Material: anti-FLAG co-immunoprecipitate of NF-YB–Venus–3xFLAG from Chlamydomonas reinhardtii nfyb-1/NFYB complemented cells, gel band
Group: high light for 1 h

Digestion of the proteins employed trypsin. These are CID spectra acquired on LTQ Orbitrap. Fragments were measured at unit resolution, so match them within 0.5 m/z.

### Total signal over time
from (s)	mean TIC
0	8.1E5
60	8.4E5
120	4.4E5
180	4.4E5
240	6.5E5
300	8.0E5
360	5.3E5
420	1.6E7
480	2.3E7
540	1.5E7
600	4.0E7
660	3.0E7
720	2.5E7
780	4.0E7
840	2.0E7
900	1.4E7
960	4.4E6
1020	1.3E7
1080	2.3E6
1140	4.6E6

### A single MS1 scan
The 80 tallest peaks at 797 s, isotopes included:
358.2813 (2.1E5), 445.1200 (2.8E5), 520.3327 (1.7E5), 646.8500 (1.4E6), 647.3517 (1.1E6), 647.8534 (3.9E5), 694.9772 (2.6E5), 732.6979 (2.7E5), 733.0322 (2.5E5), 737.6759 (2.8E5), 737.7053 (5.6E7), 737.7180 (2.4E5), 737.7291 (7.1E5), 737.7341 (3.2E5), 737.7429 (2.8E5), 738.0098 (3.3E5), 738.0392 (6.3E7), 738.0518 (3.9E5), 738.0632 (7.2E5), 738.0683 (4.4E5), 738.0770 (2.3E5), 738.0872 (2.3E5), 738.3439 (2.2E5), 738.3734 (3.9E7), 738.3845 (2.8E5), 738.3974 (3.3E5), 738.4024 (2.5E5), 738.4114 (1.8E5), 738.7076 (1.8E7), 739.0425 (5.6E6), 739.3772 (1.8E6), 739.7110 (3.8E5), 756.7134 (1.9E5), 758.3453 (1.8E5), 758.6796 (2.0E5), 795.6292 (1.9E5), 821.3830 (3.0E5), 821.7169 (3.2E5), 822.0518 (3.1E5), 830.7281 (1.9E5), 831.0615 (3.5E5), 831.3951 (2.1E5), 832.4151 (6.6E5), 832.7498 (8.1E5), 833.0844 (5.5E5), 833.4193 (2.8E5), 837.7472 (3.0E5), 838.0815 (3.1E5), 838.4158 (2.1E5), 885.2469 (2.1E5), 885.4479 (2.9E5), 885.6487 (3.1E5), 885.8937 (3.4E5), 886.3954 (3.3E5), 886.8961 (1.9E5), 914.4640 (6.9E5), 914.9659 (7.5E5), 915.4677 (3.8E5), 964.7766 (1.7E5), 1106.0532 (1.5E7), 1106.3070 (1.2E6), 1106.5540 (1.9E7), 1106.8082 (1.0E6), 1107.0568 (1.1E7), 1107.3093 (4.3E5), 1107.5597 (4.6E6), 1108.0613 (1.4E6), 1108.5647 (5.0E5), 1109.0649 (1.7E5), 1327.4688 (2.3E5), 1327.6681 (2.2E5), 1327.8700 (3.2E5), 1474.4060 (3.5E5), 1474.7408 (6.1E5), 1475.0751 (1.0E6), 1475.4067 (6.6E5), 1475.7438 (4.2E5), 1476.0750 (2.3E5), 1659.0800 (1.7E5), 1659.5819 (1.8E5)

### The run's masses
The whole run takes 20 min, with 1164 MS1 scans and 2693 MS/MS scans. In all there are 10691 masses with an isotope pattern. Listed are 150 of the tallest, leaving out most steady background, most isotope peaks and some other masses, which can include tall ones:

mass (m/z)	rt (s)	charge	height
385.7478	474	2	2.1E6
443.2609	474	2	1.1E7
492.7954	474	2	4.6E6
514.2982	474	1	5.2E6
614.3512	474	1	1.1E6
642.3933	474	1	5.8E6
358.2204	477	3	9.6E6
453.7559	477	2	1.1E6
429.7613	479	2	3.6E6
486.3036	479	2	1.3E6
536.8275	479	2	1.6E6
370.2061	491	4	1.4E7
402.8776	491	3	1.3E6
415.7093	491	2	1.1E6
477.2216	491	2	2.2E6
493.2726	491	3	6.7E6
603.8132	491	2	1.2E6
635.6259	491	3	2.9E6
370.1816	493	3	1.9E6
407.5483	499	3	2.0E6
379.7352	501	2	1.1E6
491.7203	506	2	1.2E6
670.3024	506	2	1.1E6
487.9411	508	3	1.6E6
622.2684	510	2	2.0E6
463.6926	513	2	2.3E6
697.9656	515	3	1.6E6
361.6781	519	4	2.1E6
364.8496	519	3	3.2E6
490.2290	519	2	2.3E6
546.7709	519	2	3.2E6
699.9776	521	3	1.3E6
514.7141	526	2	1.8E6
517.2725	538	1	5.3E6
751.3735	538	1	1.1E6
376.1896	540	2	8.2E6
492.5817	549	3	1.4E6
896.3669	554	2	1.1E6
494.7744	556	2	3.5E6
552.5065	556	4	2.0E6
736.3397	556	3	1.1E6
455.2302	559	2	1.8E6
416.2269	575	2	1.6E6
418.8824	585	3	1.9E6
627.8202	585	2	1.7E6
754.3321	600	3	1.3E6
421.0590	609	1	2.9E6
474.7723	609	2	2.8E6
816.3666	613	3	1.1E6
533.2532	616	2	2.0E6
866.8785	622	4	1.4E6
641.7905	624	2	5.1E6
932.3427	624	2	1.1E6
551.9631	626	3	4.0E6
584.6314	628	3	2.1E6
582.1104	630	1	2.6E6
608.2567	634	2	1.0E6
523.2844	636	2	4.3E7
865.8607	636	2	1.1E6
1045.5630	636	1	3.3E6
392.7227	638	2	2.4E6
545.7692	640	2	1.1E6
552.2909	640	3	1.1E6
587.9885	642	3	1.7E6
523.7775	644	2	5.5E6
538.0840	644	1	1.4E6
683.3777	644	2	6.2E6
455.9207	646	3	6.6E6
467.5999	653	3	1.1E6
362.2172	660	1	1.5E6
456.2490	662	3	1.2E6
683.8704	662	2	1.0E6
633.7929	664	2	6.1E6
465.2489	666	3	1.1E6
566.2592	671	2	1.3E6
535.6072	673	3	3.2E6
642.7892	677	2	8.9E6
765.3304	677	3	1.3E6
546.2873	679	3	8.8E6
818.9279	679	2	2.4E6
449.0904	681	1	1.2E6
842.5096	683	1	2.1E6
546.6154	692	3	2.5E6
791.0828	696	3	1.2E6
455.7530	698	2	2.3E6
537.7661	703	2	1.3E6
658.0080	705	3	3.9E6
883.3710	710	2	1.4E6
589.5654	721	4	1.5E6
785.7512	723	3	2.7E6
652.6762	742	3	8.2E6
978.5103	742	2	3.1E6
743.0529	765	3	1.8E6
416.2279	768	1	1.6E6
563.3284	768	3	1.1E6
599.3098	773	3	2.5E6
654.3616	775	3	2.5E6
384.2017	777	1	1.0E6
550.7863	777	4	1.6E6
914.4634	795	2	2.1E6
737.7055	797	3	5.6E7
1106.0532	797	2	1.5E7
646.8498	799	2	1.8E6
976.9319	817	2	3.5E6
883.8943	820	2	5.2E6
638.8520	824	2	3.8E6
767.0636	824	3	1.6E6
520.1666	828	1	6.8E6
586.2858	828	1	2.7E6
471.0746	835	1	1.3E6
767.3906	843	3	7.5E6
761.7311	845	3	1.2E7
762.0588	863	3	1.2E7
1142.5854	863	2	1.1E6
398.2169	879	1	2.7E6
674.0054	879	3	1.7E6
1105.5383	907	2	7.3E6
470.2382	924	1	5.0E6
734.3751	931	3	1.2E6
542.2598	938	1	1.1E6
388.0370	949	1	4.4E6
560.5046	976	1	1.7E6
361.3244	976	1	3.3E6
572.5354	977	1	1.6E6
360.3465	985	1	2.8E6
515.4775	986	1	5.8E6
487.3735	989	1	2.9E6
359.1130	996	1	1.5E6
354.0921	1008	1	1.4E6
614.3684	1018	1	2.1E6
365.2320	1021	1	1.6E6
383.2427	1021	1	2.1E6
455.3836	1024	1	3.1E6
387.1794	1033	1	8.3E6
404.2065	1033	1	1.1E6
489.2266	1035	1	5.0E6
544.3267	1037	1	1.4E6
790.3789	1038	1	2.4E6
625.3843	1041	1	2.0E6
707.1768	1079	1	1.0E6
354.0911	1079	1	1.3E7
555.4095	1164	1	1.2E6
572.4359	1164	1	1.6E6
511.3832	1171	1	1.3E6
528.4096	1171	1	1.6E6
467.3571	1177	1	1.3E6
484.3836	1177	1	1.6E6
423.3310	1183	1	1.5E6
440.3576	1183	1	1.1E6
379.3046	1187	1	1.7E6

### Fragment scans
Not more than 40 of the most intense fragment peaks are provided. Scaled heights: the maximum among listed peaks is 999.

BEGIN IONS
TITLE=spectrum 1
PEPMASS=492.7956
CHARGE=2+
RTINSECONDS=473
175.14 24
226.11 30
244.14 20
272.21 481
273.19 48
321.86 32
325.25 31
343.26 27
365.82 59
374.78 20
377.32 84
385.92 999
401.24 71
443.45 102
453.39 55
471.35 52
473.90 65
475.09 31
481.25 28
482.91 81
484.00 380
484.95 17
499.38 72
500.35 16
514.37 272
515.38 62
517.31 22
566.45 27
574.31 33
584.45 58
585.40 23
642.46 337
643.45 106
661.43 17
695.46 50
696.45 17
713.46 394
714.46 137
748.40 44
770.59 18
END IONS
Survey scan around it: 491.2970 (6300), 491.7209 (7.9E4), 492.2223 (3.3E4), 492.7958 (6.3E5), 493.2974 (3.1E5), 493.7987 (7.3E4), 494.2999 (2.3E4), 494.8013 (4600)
Proposed peptide: VDKKIEPR - 0.99
Assignments: 175.14 y1 | 272.21 y2 | 401.24 y3 | 514.37 y4 | 642.46 y5 | 321.86 y5^2 | 385.92 y6^2 | 443.45 y7^2 | 343.26 b3 | 471.35 b4 | 584.45 b5 | 713.46 b6 | 325.25 b3-18 | 453.39 b4-18 | 566.45 b5-18 | 695.46 b6-18 | 484.00 prec-18^2 | 515.38 y4 isotope | 585.40 b5 isotope | 643.45 y5 isotope | 714.46 b6 isotope

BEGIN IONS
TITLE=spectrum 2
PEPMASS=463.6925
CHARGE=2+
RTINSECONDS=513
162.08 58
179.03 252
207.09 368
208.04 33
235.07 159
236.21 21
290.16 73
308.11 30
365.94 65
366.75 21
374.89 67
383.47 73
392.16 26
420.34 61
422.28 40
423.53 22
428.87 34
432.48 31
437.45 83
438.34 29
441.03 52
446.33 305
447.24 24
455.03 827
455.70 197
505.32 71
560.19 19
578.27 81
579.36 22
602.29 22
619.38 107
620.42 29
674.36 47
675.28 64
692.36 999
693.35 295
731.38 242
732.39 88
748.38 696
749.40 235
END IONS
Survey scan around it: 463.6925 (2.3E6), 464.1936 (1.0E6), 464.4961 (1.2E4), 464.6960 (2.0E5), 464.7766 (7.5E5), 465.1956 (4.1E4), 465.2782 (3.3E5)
Proposed peptide: SFNRNEC(+57.02) - 0.99
Assignments: 179.03 y1 | 308.11 y2 | 422.28 y3 | 578.27 y4 | 692.36 y5 | 420.34 y6^2 | 235.07 b2 | 505.32 b4 | 619.38 b5 | 748.38 b6 | 162.08 y1-17 | 290.16 y2-18 | 560.19 y4-18 | 674.36 y5-18 | 675.28 y5-17 | 602.29 b5-17 | 731.38 b6-17 | 207.09 a2 | 455.03 prec-18^2 | 579.36 y4 isotope | 620.42 b5 isotope | 693.35 y5 isotope | 732.39 b6-17 isotope | 749.40 b6 isotope

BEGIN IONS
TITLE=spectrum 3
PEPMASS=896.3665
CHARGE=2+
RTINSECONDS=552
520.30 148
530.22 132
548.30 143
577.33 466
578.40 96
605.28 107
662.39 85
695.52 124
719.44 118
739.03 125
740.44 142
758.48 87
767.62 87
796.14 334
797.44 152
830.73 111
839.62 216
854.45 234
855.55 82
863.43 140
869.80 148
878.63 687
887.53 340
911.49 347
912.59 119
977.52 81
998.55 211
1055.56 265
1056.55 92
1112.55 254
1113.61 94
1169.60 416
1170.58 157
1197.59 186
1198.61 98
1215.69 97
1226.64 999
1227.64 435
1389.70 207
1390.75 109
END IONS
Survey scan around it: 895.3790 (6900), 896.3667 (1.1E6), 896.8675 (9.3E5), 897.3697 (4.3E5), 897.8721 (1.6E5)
Proposed peptide: GGSGGSYGGGGSGGGYGGGSGSR - 0.99
Assignments: 520.30 y6 | 577.33 y7 | 740.44 y8 | 797.44 y9 | 854.45 y10 | 911.49 y11 | 998.55 y12 | 1055.56 y13 | 1112.55 y14 | 1169.60 y15 | 1226.64 y16 | 1389.70 y17 | 695.52 y17^2 | 739.03 y18^2 | 767.62 y19^2 | 796.14 y20^2 | 839.62 y21^2 | 1215.69 b16 | 548.30 b7-18 | 605.28 b8-18 | 662.39 b9-18 | 719.44 b10-18 | 863.43 b12-18 | 977.52 b14-18 | 1197.59 b16-18 | 887.53 prec-18^2 | 578.40 y7 isotope | 855.55 y10 isotope | 912.59 y11 isotope | 1056.55 y13 isotope | 1113.61 y14 isotope | 1170.58 y15 isotope | 1198.61 b16-18 isotope | 1227.64 y16 isotope | 1390.75 y17 isotope

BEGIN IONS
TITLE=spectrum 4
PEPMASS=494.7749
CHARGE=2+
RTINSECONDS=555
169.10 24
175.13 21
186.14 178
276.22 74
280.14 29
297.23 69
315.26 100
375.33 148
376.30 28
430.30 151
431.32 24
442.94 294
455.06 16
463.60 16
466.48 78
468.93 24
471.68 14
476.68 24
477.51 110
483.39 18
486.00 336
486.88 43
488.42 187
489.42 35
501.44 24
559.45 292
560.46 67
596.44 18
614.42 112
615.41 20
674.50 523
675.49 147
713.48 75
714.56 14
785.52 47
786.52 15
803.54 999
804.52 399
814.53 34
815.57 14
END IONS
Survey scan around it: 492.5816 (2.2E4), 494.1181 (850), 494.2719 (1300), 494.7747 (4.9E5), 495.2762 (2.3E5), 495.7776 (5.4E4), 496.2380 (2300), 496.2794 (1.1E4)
Proposed peptide: GKEDALVTR - 0.99
Assignments: 175.13 y1 | 276.22 y2 | 375.33 y3 | 488.42 y4 | 559.45 y5 | 674.50 y6 | 803.54 y7 | 466.48 y8^2 | 186.14 b2 | 315.26 b3 | 430.30 b4 | 501.44 b5 | 614.42 b6 | 713.48 b7 | 814.53 b8 | 785.52 y7-18 | 169.10 b2-17 | 297.23 b3-18 | 596.44 b6-18 | 486.00 prec-18^2 | 376.30 y3 isotope | 431.32 b4 isotope | 489.42 y4 isotope | 560.46 y5 isotope | 615.41 b6 isotope | 675.49 y6 isotope | 714.56 b7 isotope | 804.52 y7 isotope | 815.57 b8 isotope

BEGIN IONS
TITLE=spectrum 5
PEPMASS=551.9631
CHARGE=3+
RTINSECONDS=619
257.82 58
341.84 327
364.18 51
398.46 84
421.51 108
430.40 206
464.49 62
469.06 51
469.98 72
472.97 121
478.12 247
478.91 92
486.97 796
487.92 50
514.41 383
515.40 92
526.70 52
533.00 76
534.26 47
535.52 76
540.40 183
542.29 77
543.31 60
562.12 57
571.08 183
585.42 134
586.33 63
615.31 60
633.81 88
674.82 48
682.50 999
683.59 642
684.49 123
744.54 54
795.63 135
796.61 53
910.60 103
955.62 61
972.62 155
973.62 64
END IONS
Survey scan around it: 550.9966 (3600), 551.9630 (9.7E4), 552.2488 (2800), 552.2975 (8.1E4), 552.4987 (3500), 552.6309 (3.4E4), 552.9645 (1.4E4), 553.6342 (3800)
Proposed peptide: C(+57.02)KVNNKDLPAPIER - 0.99
Assignments: 514.41 y4 | 257.82 y4^2 | 585.42 y5 | 682.50 y6 | 341.84 y6^2 | 795.63 y7 | 398.46 y7^2 | 910.60 y8 | 633.81 y11^2 | 744.54 b6 | 430.40 b7^2 | 972.62 b8 | 486.97 b8^2 | 535.52 b9^2 | 571.08 b10^2 | 421.51 b7-18^2 | 955.62 b8-17 | 478.12 b8-18^2 | 515.40 y4 isotope | 586.33 y5 isotope | 796.61 y7 isotope | 973.62 b8 isotope

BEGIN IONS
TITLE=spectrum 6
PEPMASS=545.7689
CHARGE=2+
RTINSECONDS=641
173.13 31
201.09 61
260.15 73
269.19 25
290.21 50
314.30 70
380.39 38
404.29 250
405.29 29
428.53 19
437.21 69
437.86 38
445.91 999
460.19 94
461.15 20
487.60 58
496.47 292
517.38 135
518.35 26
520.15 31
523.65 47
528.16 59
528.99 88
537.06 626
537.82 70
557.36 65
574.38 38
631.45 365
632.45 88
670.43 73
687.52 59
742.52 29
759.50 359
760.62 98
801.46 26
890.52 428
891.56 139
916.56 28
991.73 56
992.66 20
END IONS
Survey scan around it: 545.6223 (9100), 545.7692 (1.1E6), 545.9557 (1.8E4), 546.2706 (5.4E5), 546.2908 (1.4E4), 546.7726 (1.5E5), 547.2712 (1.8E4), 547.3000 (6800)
Proposed peptide: VTMQNLNDR - 0.99
Assignments: 290.21 y2 | 404.29 y3 | 517.38 y4 | 631.45 y5 | 759.50 y6 | 380.39 y6^2 | 890.52 y7 | 445.91 y7^2 | 496.47 y8^2 | 201.09 b2 | 460.19 b4 | 574.38 b5 | 687.52 b6 | 801.46 b7 | 916.56 b8 | 742.52 y6-17 | 314.30 b3-18 | 557.36 b5-17 | 670.43 b6-17 | 173.13 a2 | 537.06 prec-18^2 | 405.29 y3 isotope | 461.15 b4 isotope | 518.35 y4 isotope | 632.45 y5 isotope | 760.62 y6 isotope | 891.56 y7 isotope

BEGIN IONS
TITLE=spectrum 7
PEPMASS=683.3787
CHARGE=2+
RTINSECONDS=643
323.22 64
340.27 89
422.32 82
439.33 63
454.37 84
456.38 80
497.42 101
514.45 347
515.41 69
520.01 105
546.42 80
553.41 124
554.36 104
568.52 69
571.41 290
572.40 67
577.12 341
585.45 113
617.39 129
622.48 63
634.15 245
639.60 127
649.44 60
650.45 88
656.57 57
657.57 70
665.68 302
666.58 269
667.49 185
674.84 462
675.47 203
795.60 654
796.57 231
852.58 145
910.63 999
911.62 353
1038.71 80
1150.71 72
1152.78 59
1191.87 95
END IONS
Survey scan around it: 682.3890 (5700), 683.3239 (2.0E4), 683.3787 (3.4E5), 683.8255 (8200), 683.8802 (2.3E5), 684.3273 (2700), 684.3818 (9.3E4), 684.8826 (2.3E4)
Against scan 5, the neutral mass is about 288.12 Da lighter. Shared peaks include that scan's y4, y5, y7, y8 and y11^2. Shifted by that mass: scan 5's b6 to 456.38 (b4 here).
Proposed peptide: VNNKDLPAPIER - 0.99
Assignments: 514.45 y4 | 585.45 y5 | 795.60 y7 | 910.63 y8 | 1038.71 y9 | 520.01 y9^2 | 1152.78 y10 | 577.12 y10^2 | 634.15 y11^2 | 456.38 b4 | 571.41 b5 | 852.58 b8 | 1191.87 b11 | 497.42 y4-17 | 439.33 b4-17 | 553.41 b5-18 | 656.57 a6 | 674.84 prec-18^2 | 515.41 y4 isotope | 572.40 b5 isotope | 796.57 y7 isotope | 911.62 y8 isotope

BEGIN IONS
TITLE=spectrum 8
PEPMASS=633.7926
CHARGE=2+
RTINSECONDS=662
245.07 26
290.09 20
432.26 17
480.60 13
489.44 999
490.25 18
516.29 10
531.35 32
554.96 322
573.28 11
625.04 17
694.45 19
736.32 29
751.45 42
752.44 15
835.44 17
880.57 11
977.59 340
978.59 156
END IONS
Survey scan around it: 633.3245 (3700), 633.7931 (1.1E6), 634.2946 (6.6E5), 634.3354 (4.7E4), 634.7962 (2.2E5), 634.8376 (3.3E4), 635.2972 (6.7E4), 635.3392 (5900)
Proposed peptide: SAMPEGYVQER - 0.99
Assignments: 432.26 y3 | 531.35 y4 | 751.45 y6 | 977.59 y8 | 489.44 y8^2 | 554.96 y9^2 | 516.29 b5 | 573.28 b6 | 736.32 b7 | 835.44 b8 | 752.44 y6 isotope | 978.59 y8 isotope

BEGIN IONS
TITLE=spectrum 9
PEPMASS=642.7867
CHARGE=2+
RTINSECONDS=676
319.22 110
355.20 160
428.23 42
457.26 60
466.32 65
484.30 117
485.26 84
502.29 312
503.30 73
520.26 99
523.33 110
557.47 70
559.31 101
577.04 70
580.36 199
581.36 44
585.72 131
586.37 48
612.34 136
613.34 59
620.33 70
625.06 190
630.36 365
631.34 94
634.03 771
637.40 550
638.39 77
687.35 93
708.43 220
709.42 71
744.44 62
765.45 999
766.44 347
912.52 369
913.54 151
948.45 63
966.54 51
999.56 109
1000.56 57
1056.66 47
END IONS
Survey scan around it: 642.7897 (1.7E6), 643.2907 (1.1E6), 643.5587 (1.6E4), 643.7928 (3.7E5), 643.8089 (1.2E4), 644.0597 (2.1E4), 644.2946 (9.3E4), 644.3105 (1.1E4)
Proposed peptide: GGGGGSFGAGGGFGSR - 0.90
Assignments: 319.22 y3 | 466.32 y4 | 523.33 y5 | 580.36 y6 | 637.40 y7 | 708.43 y8 | 765.45 y9 | 912.52 y10 | 999.56 y11 | 1056.66 y12 | 557.47 y13^2 | 585.72 y14^2 | 520.26 b7 | 966.54 b13 | 355.20 b6-18 | 502.29 b7-18 | 559.31 b8-18 | 630.36 b9-18 | 687.35 b10-18 | 744.44 b11-18 | 948.45 b13-18 | 634.03 prec-18^2 | 581.36 y6 isotope | 631.34 b9-18 isotope | 638.39 y7 isotope | 709.42 y8 isotope | 766.44 y9 isotope | 913.54 y10 isotope | 1000.56 y11 isotope

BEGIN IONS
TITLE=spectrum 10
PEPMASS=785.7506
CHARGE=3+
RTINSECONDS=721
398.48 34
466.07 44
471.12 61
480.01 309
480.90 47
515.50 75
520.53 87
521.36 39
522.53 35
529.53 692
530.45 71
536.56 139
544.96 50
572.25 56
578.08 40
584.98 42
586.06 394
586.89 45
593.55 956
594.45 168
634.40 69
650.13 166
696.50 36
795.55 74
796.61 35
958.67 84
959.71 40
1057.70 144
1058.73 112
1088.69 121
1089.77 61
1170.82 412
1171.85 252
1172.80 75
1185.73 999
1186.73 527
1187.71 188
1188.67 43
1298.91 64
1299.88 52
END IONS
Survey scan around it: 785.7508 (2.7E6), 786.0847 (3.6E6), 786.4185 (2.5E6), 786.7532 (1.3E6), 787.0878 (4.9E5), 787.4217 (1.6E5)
Proposed peptide: GSVRAPQVYVLPPPEEEMTKK - 0.90
Assignments: 1088.69 y9 | 544.96 y9^2 | 1185.73 y10 | 593.55 y10^2 | 1298.91 y11 | 650.13 y11^2 | 696.50 b7 | 795.55 b8 | 398.48 b8^2 | 958.67 b9 | 480.01 b9^2 | 1057.70 b10 | 529.53 b10^2 | 1170.82 b11 | 586.06 b11^2 | 634.40 b12^2 | 520.53 b10-18^2 | 796.61 b8 isotope | 959.71 b9 isotope | 1058.73 b10 isotope | 1089.77 y9 isotope | 1171.85 b11 isotope | 1186.73 y10 isotope | 1299.88 y11 isotope

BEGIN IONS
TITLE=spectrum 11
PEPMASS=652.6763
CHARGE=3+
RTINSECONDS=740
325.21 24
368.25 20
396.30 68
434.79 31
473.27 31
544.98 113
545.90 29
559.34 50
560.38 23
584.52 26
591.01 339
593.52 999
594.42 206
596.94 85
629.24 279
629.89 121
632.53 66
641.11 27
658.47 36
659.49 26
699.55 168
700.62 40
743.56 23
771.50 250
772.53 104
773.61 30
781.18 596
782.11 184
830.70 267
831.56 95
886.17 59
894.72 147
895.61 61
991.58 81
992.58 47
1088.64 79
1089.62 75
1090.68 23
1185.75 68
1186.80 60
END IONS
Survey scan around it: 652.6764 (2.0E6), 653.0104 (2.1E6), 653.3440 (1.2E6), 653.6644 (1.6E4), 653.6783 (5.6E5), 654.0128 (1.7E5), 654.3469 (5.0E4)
Relative to scan 10, this peptide measures about 399.22 Da lighter. The peaks in common include that scan's y9, y9^2, y10 and y10^2. Moved by the same mass, divided by the ion's charge: that scan's b8 to 396.30 (b4 here), b9 to 559.34 (b5 here), b10 to 658.47 (b6 here), b11 to 771.50 (b7 here), b12^2 to 434.79 (b8^2 here).
Proposed peptide: APQVYVLPPPEEEMTKK - 0.99
Assignments: 991.58 y8 | 1088.64 y9 | 544.98 y9^2 | 1185.75 y10 | 593.52 y10^2 | 699.55 y12^2 | 781.18 y13^2 | 830.70 y14^2 | 894.72 y15^2 | 629.24 y16^3 | 396.30 b4 | 559.34 b5 | 658.47 b6 | 771.50 b7 | 434.79 b8^2 | 584.52 y10-18^2 | 641.11 y11-18^2 | 591.01 y15-18^3 | 743.56 a7 | 560.38 b5 isotope | 772.53 b7 isotope | 992.58 y8 isotope | 1186.80 y10 isotope

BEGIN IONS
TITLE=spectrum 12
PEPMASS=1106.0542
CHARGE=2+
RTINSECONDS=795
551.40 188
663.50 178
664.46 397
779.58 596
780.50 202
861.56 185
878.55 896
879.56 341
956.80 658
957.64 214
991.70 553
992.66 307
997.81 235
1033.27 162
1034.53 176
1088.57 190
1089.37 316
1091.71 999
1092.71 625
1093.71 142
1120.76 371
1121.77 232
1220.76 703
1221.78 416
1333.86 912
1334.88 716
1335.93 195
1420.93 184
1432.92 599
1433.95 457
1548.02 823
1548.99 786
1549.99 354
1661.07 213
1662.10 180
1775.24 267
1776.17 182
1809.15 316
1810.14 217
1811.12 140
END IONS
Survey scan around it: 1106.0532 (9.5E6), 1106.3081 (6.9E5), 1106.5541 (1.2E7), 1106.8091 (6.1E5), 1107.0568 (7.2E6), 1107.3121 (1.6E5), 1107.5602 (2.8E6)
Proposed peptide: LGEHNIDVLEGNEQFINAAK - 0.99
Assignments: 663.50 y6 | 1034.53 y9 | 1091.71 y10 | 1220.76 y11 | 1333.86 y12 | 1432.92 y13 | 1548.02 y14 | 1661.07 y15 | 1775.24 y16 | 956.80 y17^2 | 551.40 b5 | 664.46 b6 | 779.58 b7 | 878.55 b8 | 991.70 b9 | 1120.76 b10 | 1420.93 b13 | 1809.15 b16 | 997.81 b18^2 | 1033.27 b19^2 | 861.56 b8-17 | 780.50 b7 isotope | 879.56 b8 isotope | 992.66 b9 isotope | 1092.71 y10 isotope | 1121.77 b10 isotope | 1221.78 y11 isotope | 1334.88 y12 isotope | 1433.95 y13 isotope | 1662.10 y15 isotope | 1776.17 y16 isotope | 1810.14 b16 isotope

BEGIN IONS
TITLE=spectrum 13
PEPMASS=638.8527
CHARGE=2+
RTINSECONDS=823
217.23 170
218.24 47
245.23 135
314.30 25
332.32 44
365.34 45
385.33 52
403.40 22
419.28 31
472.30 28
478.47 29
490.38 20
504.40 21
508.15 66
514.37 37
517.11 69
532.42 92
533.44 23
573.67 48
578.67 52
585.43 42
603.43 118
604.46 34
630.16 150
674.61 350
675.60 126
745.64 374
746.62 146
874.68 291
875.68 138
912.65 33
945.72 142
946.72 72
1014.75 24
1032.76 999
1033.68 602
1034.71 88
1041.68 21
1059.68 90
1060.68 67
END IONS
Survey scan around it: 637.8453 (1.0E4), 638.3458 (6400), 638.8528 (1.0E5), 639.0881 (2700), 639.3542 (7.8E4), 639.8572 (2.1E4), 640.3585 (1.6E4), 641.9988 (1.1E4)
Proposed peptide: MISAEAPVLFAK - 0.99
Assignments: 365.34 y3 | 478.47 y4 | 674.61 y6 | 745.64 y7 | 874.68 y8 | 945.72 y9 | 1032.76 y10 | 517.11 y10^2 | 573.67 y11^2 | 245.23 b2 | 332.32 b3 | 403.40 b4 | 532.42 b5 | 603.43 b6 | 912.65 b9 | 1059.68 b10 | 1014.75 y10-18 | 314.30 b3-18 | 385.33 b4-18 | 514.37 b5-18 | 585.43 b6-18 | 1041.68 b10-18 | 217.23 a2 | 504.40 a5 | 630.16 prec-18^2 | 533.44 b5 isotope | 604.46 b6 isotope | 675.60 y6 isotope | 746.62 y7 isotope | 875.68 y8 isotope | 946.72 y9 isotope | 1033.68 y10 isotope | 1060.68 b10 isotope

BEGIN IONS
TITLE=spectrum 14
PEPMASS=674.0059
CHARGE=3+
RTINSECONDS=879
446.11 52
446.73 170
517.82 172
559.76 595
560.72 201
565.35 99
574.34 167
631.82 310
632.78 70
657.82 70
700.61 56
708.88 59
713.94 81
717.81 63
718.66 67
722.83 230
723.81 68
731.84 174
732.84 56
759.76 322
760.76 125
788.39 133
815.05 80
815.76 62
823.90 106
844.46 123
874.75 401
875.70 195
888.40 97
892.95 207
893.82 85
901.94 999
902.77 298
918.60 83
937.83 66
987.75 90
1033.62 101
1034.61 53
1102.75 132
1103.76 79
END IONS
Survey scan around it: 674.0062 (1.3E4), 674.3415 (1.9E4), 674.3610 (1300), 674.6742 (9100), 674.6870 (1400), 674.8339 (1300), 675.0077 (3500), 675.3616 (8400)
Proposed peptide: SMDNSRNLDLDSIIAEVK - 0.99
Assignments: 559.76 y5 | 759.76 y7 | 874.75 y8 | 987.75 y9 | 1102.75 y10 | 901.94 y16^2 | 918.60 b8 | 1033.62 b9 | 888.40 b16^2 | 937.83 b17^2 | 560.72 y5 isotope | 760.76 y7 isotope | 875.70 y8 isotope | 1034.61 b9 isotope | 1103.76 y10 isotope

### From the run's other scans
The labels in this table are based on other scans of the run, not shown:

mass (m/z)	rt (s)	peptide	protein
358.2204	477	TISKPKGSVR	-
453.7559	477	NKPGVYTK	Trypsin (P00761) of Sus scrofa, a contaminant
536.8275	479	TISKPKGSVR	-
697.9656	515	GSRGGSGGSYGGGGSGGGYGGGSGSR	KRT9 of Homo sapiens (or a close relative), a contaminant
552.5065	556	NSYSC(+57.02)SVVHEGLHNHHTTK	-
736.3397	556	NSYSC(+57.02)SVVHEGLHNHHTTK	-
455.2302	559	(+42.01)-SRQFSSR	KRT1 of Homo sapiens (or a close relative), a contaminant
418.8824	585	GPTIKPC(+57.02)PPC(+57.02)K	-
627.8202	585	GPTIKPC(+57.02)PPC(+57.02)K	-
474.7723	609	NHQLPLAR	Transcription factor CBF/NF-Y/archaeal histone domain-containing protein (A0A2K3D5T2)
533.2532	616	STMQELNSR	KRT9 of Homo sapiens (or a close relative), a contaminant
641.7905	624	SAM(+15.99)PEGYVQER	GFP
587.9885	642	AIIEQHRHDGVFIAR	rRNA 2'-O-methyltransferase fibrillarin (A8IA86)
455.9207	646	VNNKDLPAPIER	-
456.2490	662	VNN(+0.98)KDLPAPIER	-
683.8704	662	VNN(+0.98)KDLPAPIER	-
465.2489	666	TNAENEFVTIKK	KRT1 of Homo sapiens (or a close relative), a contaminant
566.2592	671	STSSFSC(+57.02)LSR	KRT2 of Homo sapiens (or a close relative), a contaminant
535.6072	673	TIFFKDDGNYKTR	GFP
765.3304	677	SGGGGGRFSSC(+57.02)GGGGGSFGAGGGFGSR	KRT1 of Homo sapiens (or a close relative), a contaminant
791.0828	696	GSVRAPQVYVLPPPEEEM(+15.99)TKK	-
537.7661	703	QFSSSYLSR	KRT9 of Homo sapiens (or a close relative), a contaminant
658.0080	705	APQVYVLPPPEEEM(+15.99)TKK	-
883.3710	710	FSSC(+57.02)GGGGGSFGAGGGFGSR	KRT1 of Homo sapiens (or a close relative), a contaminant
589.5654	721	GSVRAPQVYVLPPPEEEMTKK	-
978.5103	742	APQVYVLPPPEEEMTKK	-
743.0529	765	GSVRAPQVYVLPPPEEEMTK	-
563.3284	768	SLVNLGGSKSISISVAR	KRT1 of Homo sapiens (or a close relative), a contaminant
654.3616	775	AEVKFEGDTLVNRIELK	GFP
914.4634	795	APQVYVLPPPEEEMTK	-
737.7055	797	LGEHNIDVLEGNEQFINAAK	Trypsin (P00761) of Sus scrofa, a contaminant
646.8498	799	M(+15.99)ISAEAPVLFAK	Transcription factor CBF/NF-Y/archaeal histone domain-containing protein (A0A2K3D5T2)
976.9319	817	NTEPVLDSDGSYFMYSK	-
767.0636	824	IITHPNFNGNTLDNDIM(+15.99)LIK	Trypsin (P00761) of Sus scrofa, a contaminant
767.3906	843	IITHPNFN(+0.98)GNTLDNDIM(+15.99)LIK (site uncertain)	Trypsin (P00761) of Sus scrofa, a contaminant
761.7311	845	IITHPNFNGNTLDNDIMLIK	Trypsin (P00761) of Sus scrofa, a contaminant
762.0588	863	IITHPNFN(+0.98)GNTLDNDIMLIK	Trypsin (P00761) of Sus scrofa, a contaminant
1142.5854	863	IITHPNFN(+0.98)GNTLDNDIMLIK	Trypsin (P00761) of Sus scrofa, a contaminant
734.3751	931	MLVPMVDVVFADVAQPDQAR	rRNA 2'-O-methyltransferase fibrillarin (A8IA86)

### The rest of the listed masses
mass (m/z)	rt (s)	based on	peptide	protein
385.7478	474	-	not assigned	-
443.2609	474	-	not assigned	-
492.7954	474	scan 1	VDKKIEPR	-
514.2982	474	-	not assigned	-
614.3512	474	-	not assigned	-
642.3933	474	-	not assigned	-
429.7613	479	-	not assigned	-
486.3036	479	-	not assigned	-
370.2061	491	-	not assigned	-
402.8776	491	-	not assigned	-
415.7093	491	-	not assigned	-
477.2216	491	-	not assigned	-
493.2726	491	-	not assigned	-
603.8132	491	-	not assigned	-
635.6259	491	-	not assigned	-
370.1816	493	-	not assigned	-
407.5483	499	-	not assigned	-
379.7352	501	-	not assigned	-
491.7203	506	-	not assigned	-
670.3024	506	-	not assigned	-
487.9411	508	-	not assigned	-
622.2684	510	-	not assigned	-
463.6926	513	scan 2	SFNRNEC(+57.02)	-
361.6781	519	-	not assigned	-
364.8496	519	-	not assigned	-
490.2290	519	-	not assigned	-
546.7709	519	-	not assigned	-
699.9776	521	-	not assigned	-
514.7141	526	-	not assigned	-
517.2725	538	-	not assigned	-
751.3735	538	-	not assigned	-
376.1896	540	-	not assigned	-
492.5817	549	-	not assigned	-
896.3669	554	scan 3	GGSGGSYGGGGSGGGYGGGSGSR	KRT9 of Homo sapiens (or a close relative), a contaminant
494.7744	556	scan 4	GKEDALVTR	rRNA 2'-O-methyltransferase fibrillarin (A8IA86)
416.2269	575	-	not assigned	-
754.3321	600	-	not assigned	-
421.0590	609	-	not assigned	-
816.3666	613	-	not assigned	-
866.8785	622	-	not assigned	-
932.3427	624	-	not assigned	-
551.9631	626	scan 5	C(+57.02)KVNNKDLPAPIER	-
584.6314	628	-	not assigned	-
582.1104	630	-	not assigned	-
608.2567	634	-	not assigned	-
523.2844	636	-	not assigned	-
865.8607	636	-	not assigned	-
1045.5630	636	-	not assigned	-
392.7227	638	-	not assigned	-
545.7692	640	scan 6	VTMQNLNDR	KRT10 of Homo sapiens (or a close relative), a contaminant
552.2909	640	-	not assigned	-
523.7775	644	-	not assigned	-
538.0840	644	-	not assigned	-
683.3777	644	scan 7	VNNKDLPAPIER	-
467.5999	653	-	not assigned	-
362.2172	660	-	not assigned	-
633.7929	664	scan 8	SAMPEGYVQER	GFP
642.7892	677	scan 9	GGGGGSFGAGGGFGSR	KRT1 of Homo sapiens (or a close relative), a contaminant
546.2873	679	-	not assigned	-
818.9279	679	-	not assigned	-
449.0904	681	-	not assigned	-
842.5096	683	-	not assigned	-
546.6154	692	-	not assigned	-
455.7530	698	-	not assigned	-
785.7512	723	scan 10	GSVRAPQVYVLPPPEEEMTKK	-
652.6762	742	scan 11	APQVYVLPPPEEEMTKK	-
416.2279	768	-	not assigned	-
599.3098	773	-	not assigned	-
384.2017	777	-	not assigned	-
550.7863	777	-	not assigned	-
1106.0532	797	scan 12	LGEHNIDVLEGNEQFINAAK	Trypsin (P00761) of Sus scrofa, a contaminant
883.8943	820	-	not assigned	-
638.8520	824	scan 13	MISAEAPVLFAK	Transcription factor CBF/NF-Y/archaeal histone domain-containing protein (A0A2K3D5T2)
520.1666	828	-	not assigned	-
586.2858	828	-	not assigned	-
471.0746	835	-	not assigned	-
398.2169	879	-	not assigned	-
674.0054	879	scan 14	SMDNSRNLDLDSIIAEVK	KRT2 of Homo sapiens (or a close relative), a contaminant
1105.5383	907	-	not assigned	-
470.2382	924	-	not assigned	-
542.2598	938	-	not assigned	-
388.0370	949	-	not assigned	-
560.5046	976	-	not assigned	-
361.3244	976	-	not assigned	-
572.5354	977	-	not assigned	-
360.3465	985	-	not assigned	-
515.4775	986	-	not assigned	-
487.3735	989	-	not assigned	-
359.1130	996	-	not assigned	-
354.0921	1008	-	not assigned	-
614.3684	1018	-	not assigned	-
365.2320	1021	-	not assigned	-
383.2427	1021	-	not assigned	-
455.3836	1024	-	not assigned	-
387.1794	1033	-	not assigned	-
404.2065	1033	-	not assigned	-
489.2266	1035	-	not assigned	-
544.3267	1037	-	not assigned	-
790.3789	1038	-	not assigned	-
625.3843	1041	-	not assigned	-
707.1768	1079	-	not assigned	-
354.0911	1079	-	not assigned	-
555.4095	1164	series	likely a PEG-type polymer or detergent, one of a series 44.026 Da apart in neutral mass	-
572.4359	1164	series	likely a PEG-type polymer or detergent, one of a series 44.026 Da apart in neutral mass	-
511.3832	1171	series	likely a PEG-type polymer or detergent, one of a series 44.026 Da apart in neutral mass	-
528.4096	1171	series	likely a PEG-type polymer or detergent, one of a series 44.026 Da apart in neutral mass	-
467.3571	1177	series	likely a PEG-type polymer or detergent, one of a series 44.026 Da apart in neutral mass	-
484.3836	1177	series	likely a PEG-type polymer or detergent, one of a series 44.026 Da apart in neutral mass	-
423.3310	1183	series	likely a PEG-type polymer or detergent, one of a series 44.026 Da apart in neutral mass	-
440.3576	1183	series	likely a PEG-type polymer or detergent, one of a series 44.026 Da apart in neutral mass	-
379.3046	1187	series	likely a PEG-type polymer or detergent, one of a series 44.026 Da apart in neutral mass	-

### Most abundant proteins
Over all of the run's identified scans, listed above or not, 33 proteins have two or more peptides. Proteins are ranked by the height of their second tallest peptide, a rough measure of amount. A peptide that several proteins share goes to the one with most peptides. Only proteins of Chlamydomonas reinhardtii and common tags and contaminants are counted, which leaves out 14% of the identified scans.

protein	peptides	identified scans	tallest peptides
Trypsin (P00761, Sus scrofa), a common contaminant	13	62	5.6E7 1.8E7 1.2E7
Keratin, type II cytoskeletal 1 (KRT1, P04264, Homo sapiens), a common contaminant	51	65	8.9E6 4.8E6 2.8E6
Transcription factor CBF/NF-Y/archaeal histone domain-containing protein (CHLRE_12g556400v5, A0A2K3D5T2)	18	41	3.8E6 3.6E6 2.8E6
Green fluorescent protein (GFP, P42212, Aequorea victoria)	13	29	6.1E6 3.2E6 2.5E6
Keratin, type I cytoskeletal 9 (KRT9, P35527, Homo sapiens), a common contaminant	44	63	2.4E6 2.0E6 1.6E6
rRNA 2'-O-methyltransferase fibrillarin (CHLRE_02g077300v5, A8IA86)	24	42	3.5E6 1.7E6 1.2E6
Keratin, type II cytoskeletal 2 epidermal (KRT2, P35908, Homo sapiens), a common contaminant	39	46	1.7E6 1.3E6 1.1E6
Keratin, type I cytoskeletal 10 (KRT10, P13645, Homo sapiens), a common contaminant	30	42	1.1E6 1.1E6 8.9E5
Uncharacterized protein (CHLRE_10g436550v5, A0A2K3DA85)	5	6	3.4E5 3.4E5 2.3E5
RRM domain-containing protein (CHLRE_10g462250v5, A0A2K3DBZ4)	12	15	4.3E5 2.9E5 2.0E5
Keratin, type II cytoskeletal 5 (KRT5, P13647, Homo sapiens), a common contaminant	14	15	5.6E5 2.8E5 1.7E5
Hornerin (HRNR, Q86YZ3, Homo sapiens), a common contaminant	7	9	6.8E5 2.7E5 1.3E5
Dermcidin (DCD, P81605, Homo sapiens), a common contaminant	5	6	2.8E5 2.5E5 8.6E4
Keratin, type I cytoskeletal 14 (KRT14, P02533, Homo sapiens), a common contaminant	7	7	2.6E5 2.3E5 1.2E5
Keratin, type II cytoskeletal 6A (KRT6A, P02538, Homo sapiens), a common contaminant	7	7	2.1E5 1.7E5 1.4E5
Chlorophyll a-b binding protein, chloroplastic (lhcb5, Q9FEK6)	7	7	2.1E5 1.7E5 5.7E4
Chlorophyll a-b binding protein CP29 (Lhcb4, Q93WD2)	9	9	1.7E5 1.6E5 1.4E5
40S ribosomal protein S6 (CHLRE_09g400650v5, A8J1G8)	8	8	2.3E5 1.5E5 1.0E5
Uncharacterized protein (CHLRE_09g405050v5, A0A2K3DCJ3)	7	7	2.1E5 1.4E5 1.2E5
Photosystem II protein D1 (psbA, P07753)	3	3	3.1E5 1.2E5 7.0E4
Histone H2B.3 (P54346) (or a close relative)	4	4	2.1E5 1.0E5 5.7E4
Glutamine synthetase, chloroplastic (GLN2, Q42689)	3	4	1.8E5 1.0E5 2.4E4
Keratin, type I cytoskeletal 16 (KRT16, P08779, Homo sapiens), a common contaminant	2	2	8.5E4 8.3E4
Uncharacterized protein (CHLRE_17g734500v5, A8IW47)	2	2	7.7E4 6.5E4
Albumin (ALB, P02769, Bos taurus), a common contaminant	3	4	1.9E5 5.9E4 5.1E4
Uncharacterized protein (CHLRE_03g196900v5, A8IWT7)	3	3	1.9E5 5.3E4 4.5E4
Sugar phosphate transporter domain-containing protein (CHLRE_01g045550v5, A8HN02)	2	2	1.4E5 5.0E4
ATP synthase gamma chain, chloroplastic (ATPC, P12113)	5	5	8.6E4 4.9E4 4.6E4
2,4-dienoyl-CoA reductase [(3E)-enoyl-CoA-producing] (CHLRE_17g731850v5, A0A2K3CR15)	2	2	8.5E4 4.9E4
Desmoglein-1 (DSG1, Q02413, Homo sapiens), a common contaminant	4	4	7.8E4 4.8E4 3.8E4
Albumin (ALB, P02768, Homo sapiens), a common contaminant	2	2	2.7E4 2.1E4
Pherophorin domain-containing protein (CHLRE_04g221450v5, A0A2K3DUA6)	2	2	4.4E4 2.0E4
Mitochondrial import inner membrane translocase subunit TIM50 (CHLRE_12g505950v5, A0A2K3D2X2)	2	2	5.7E4 8600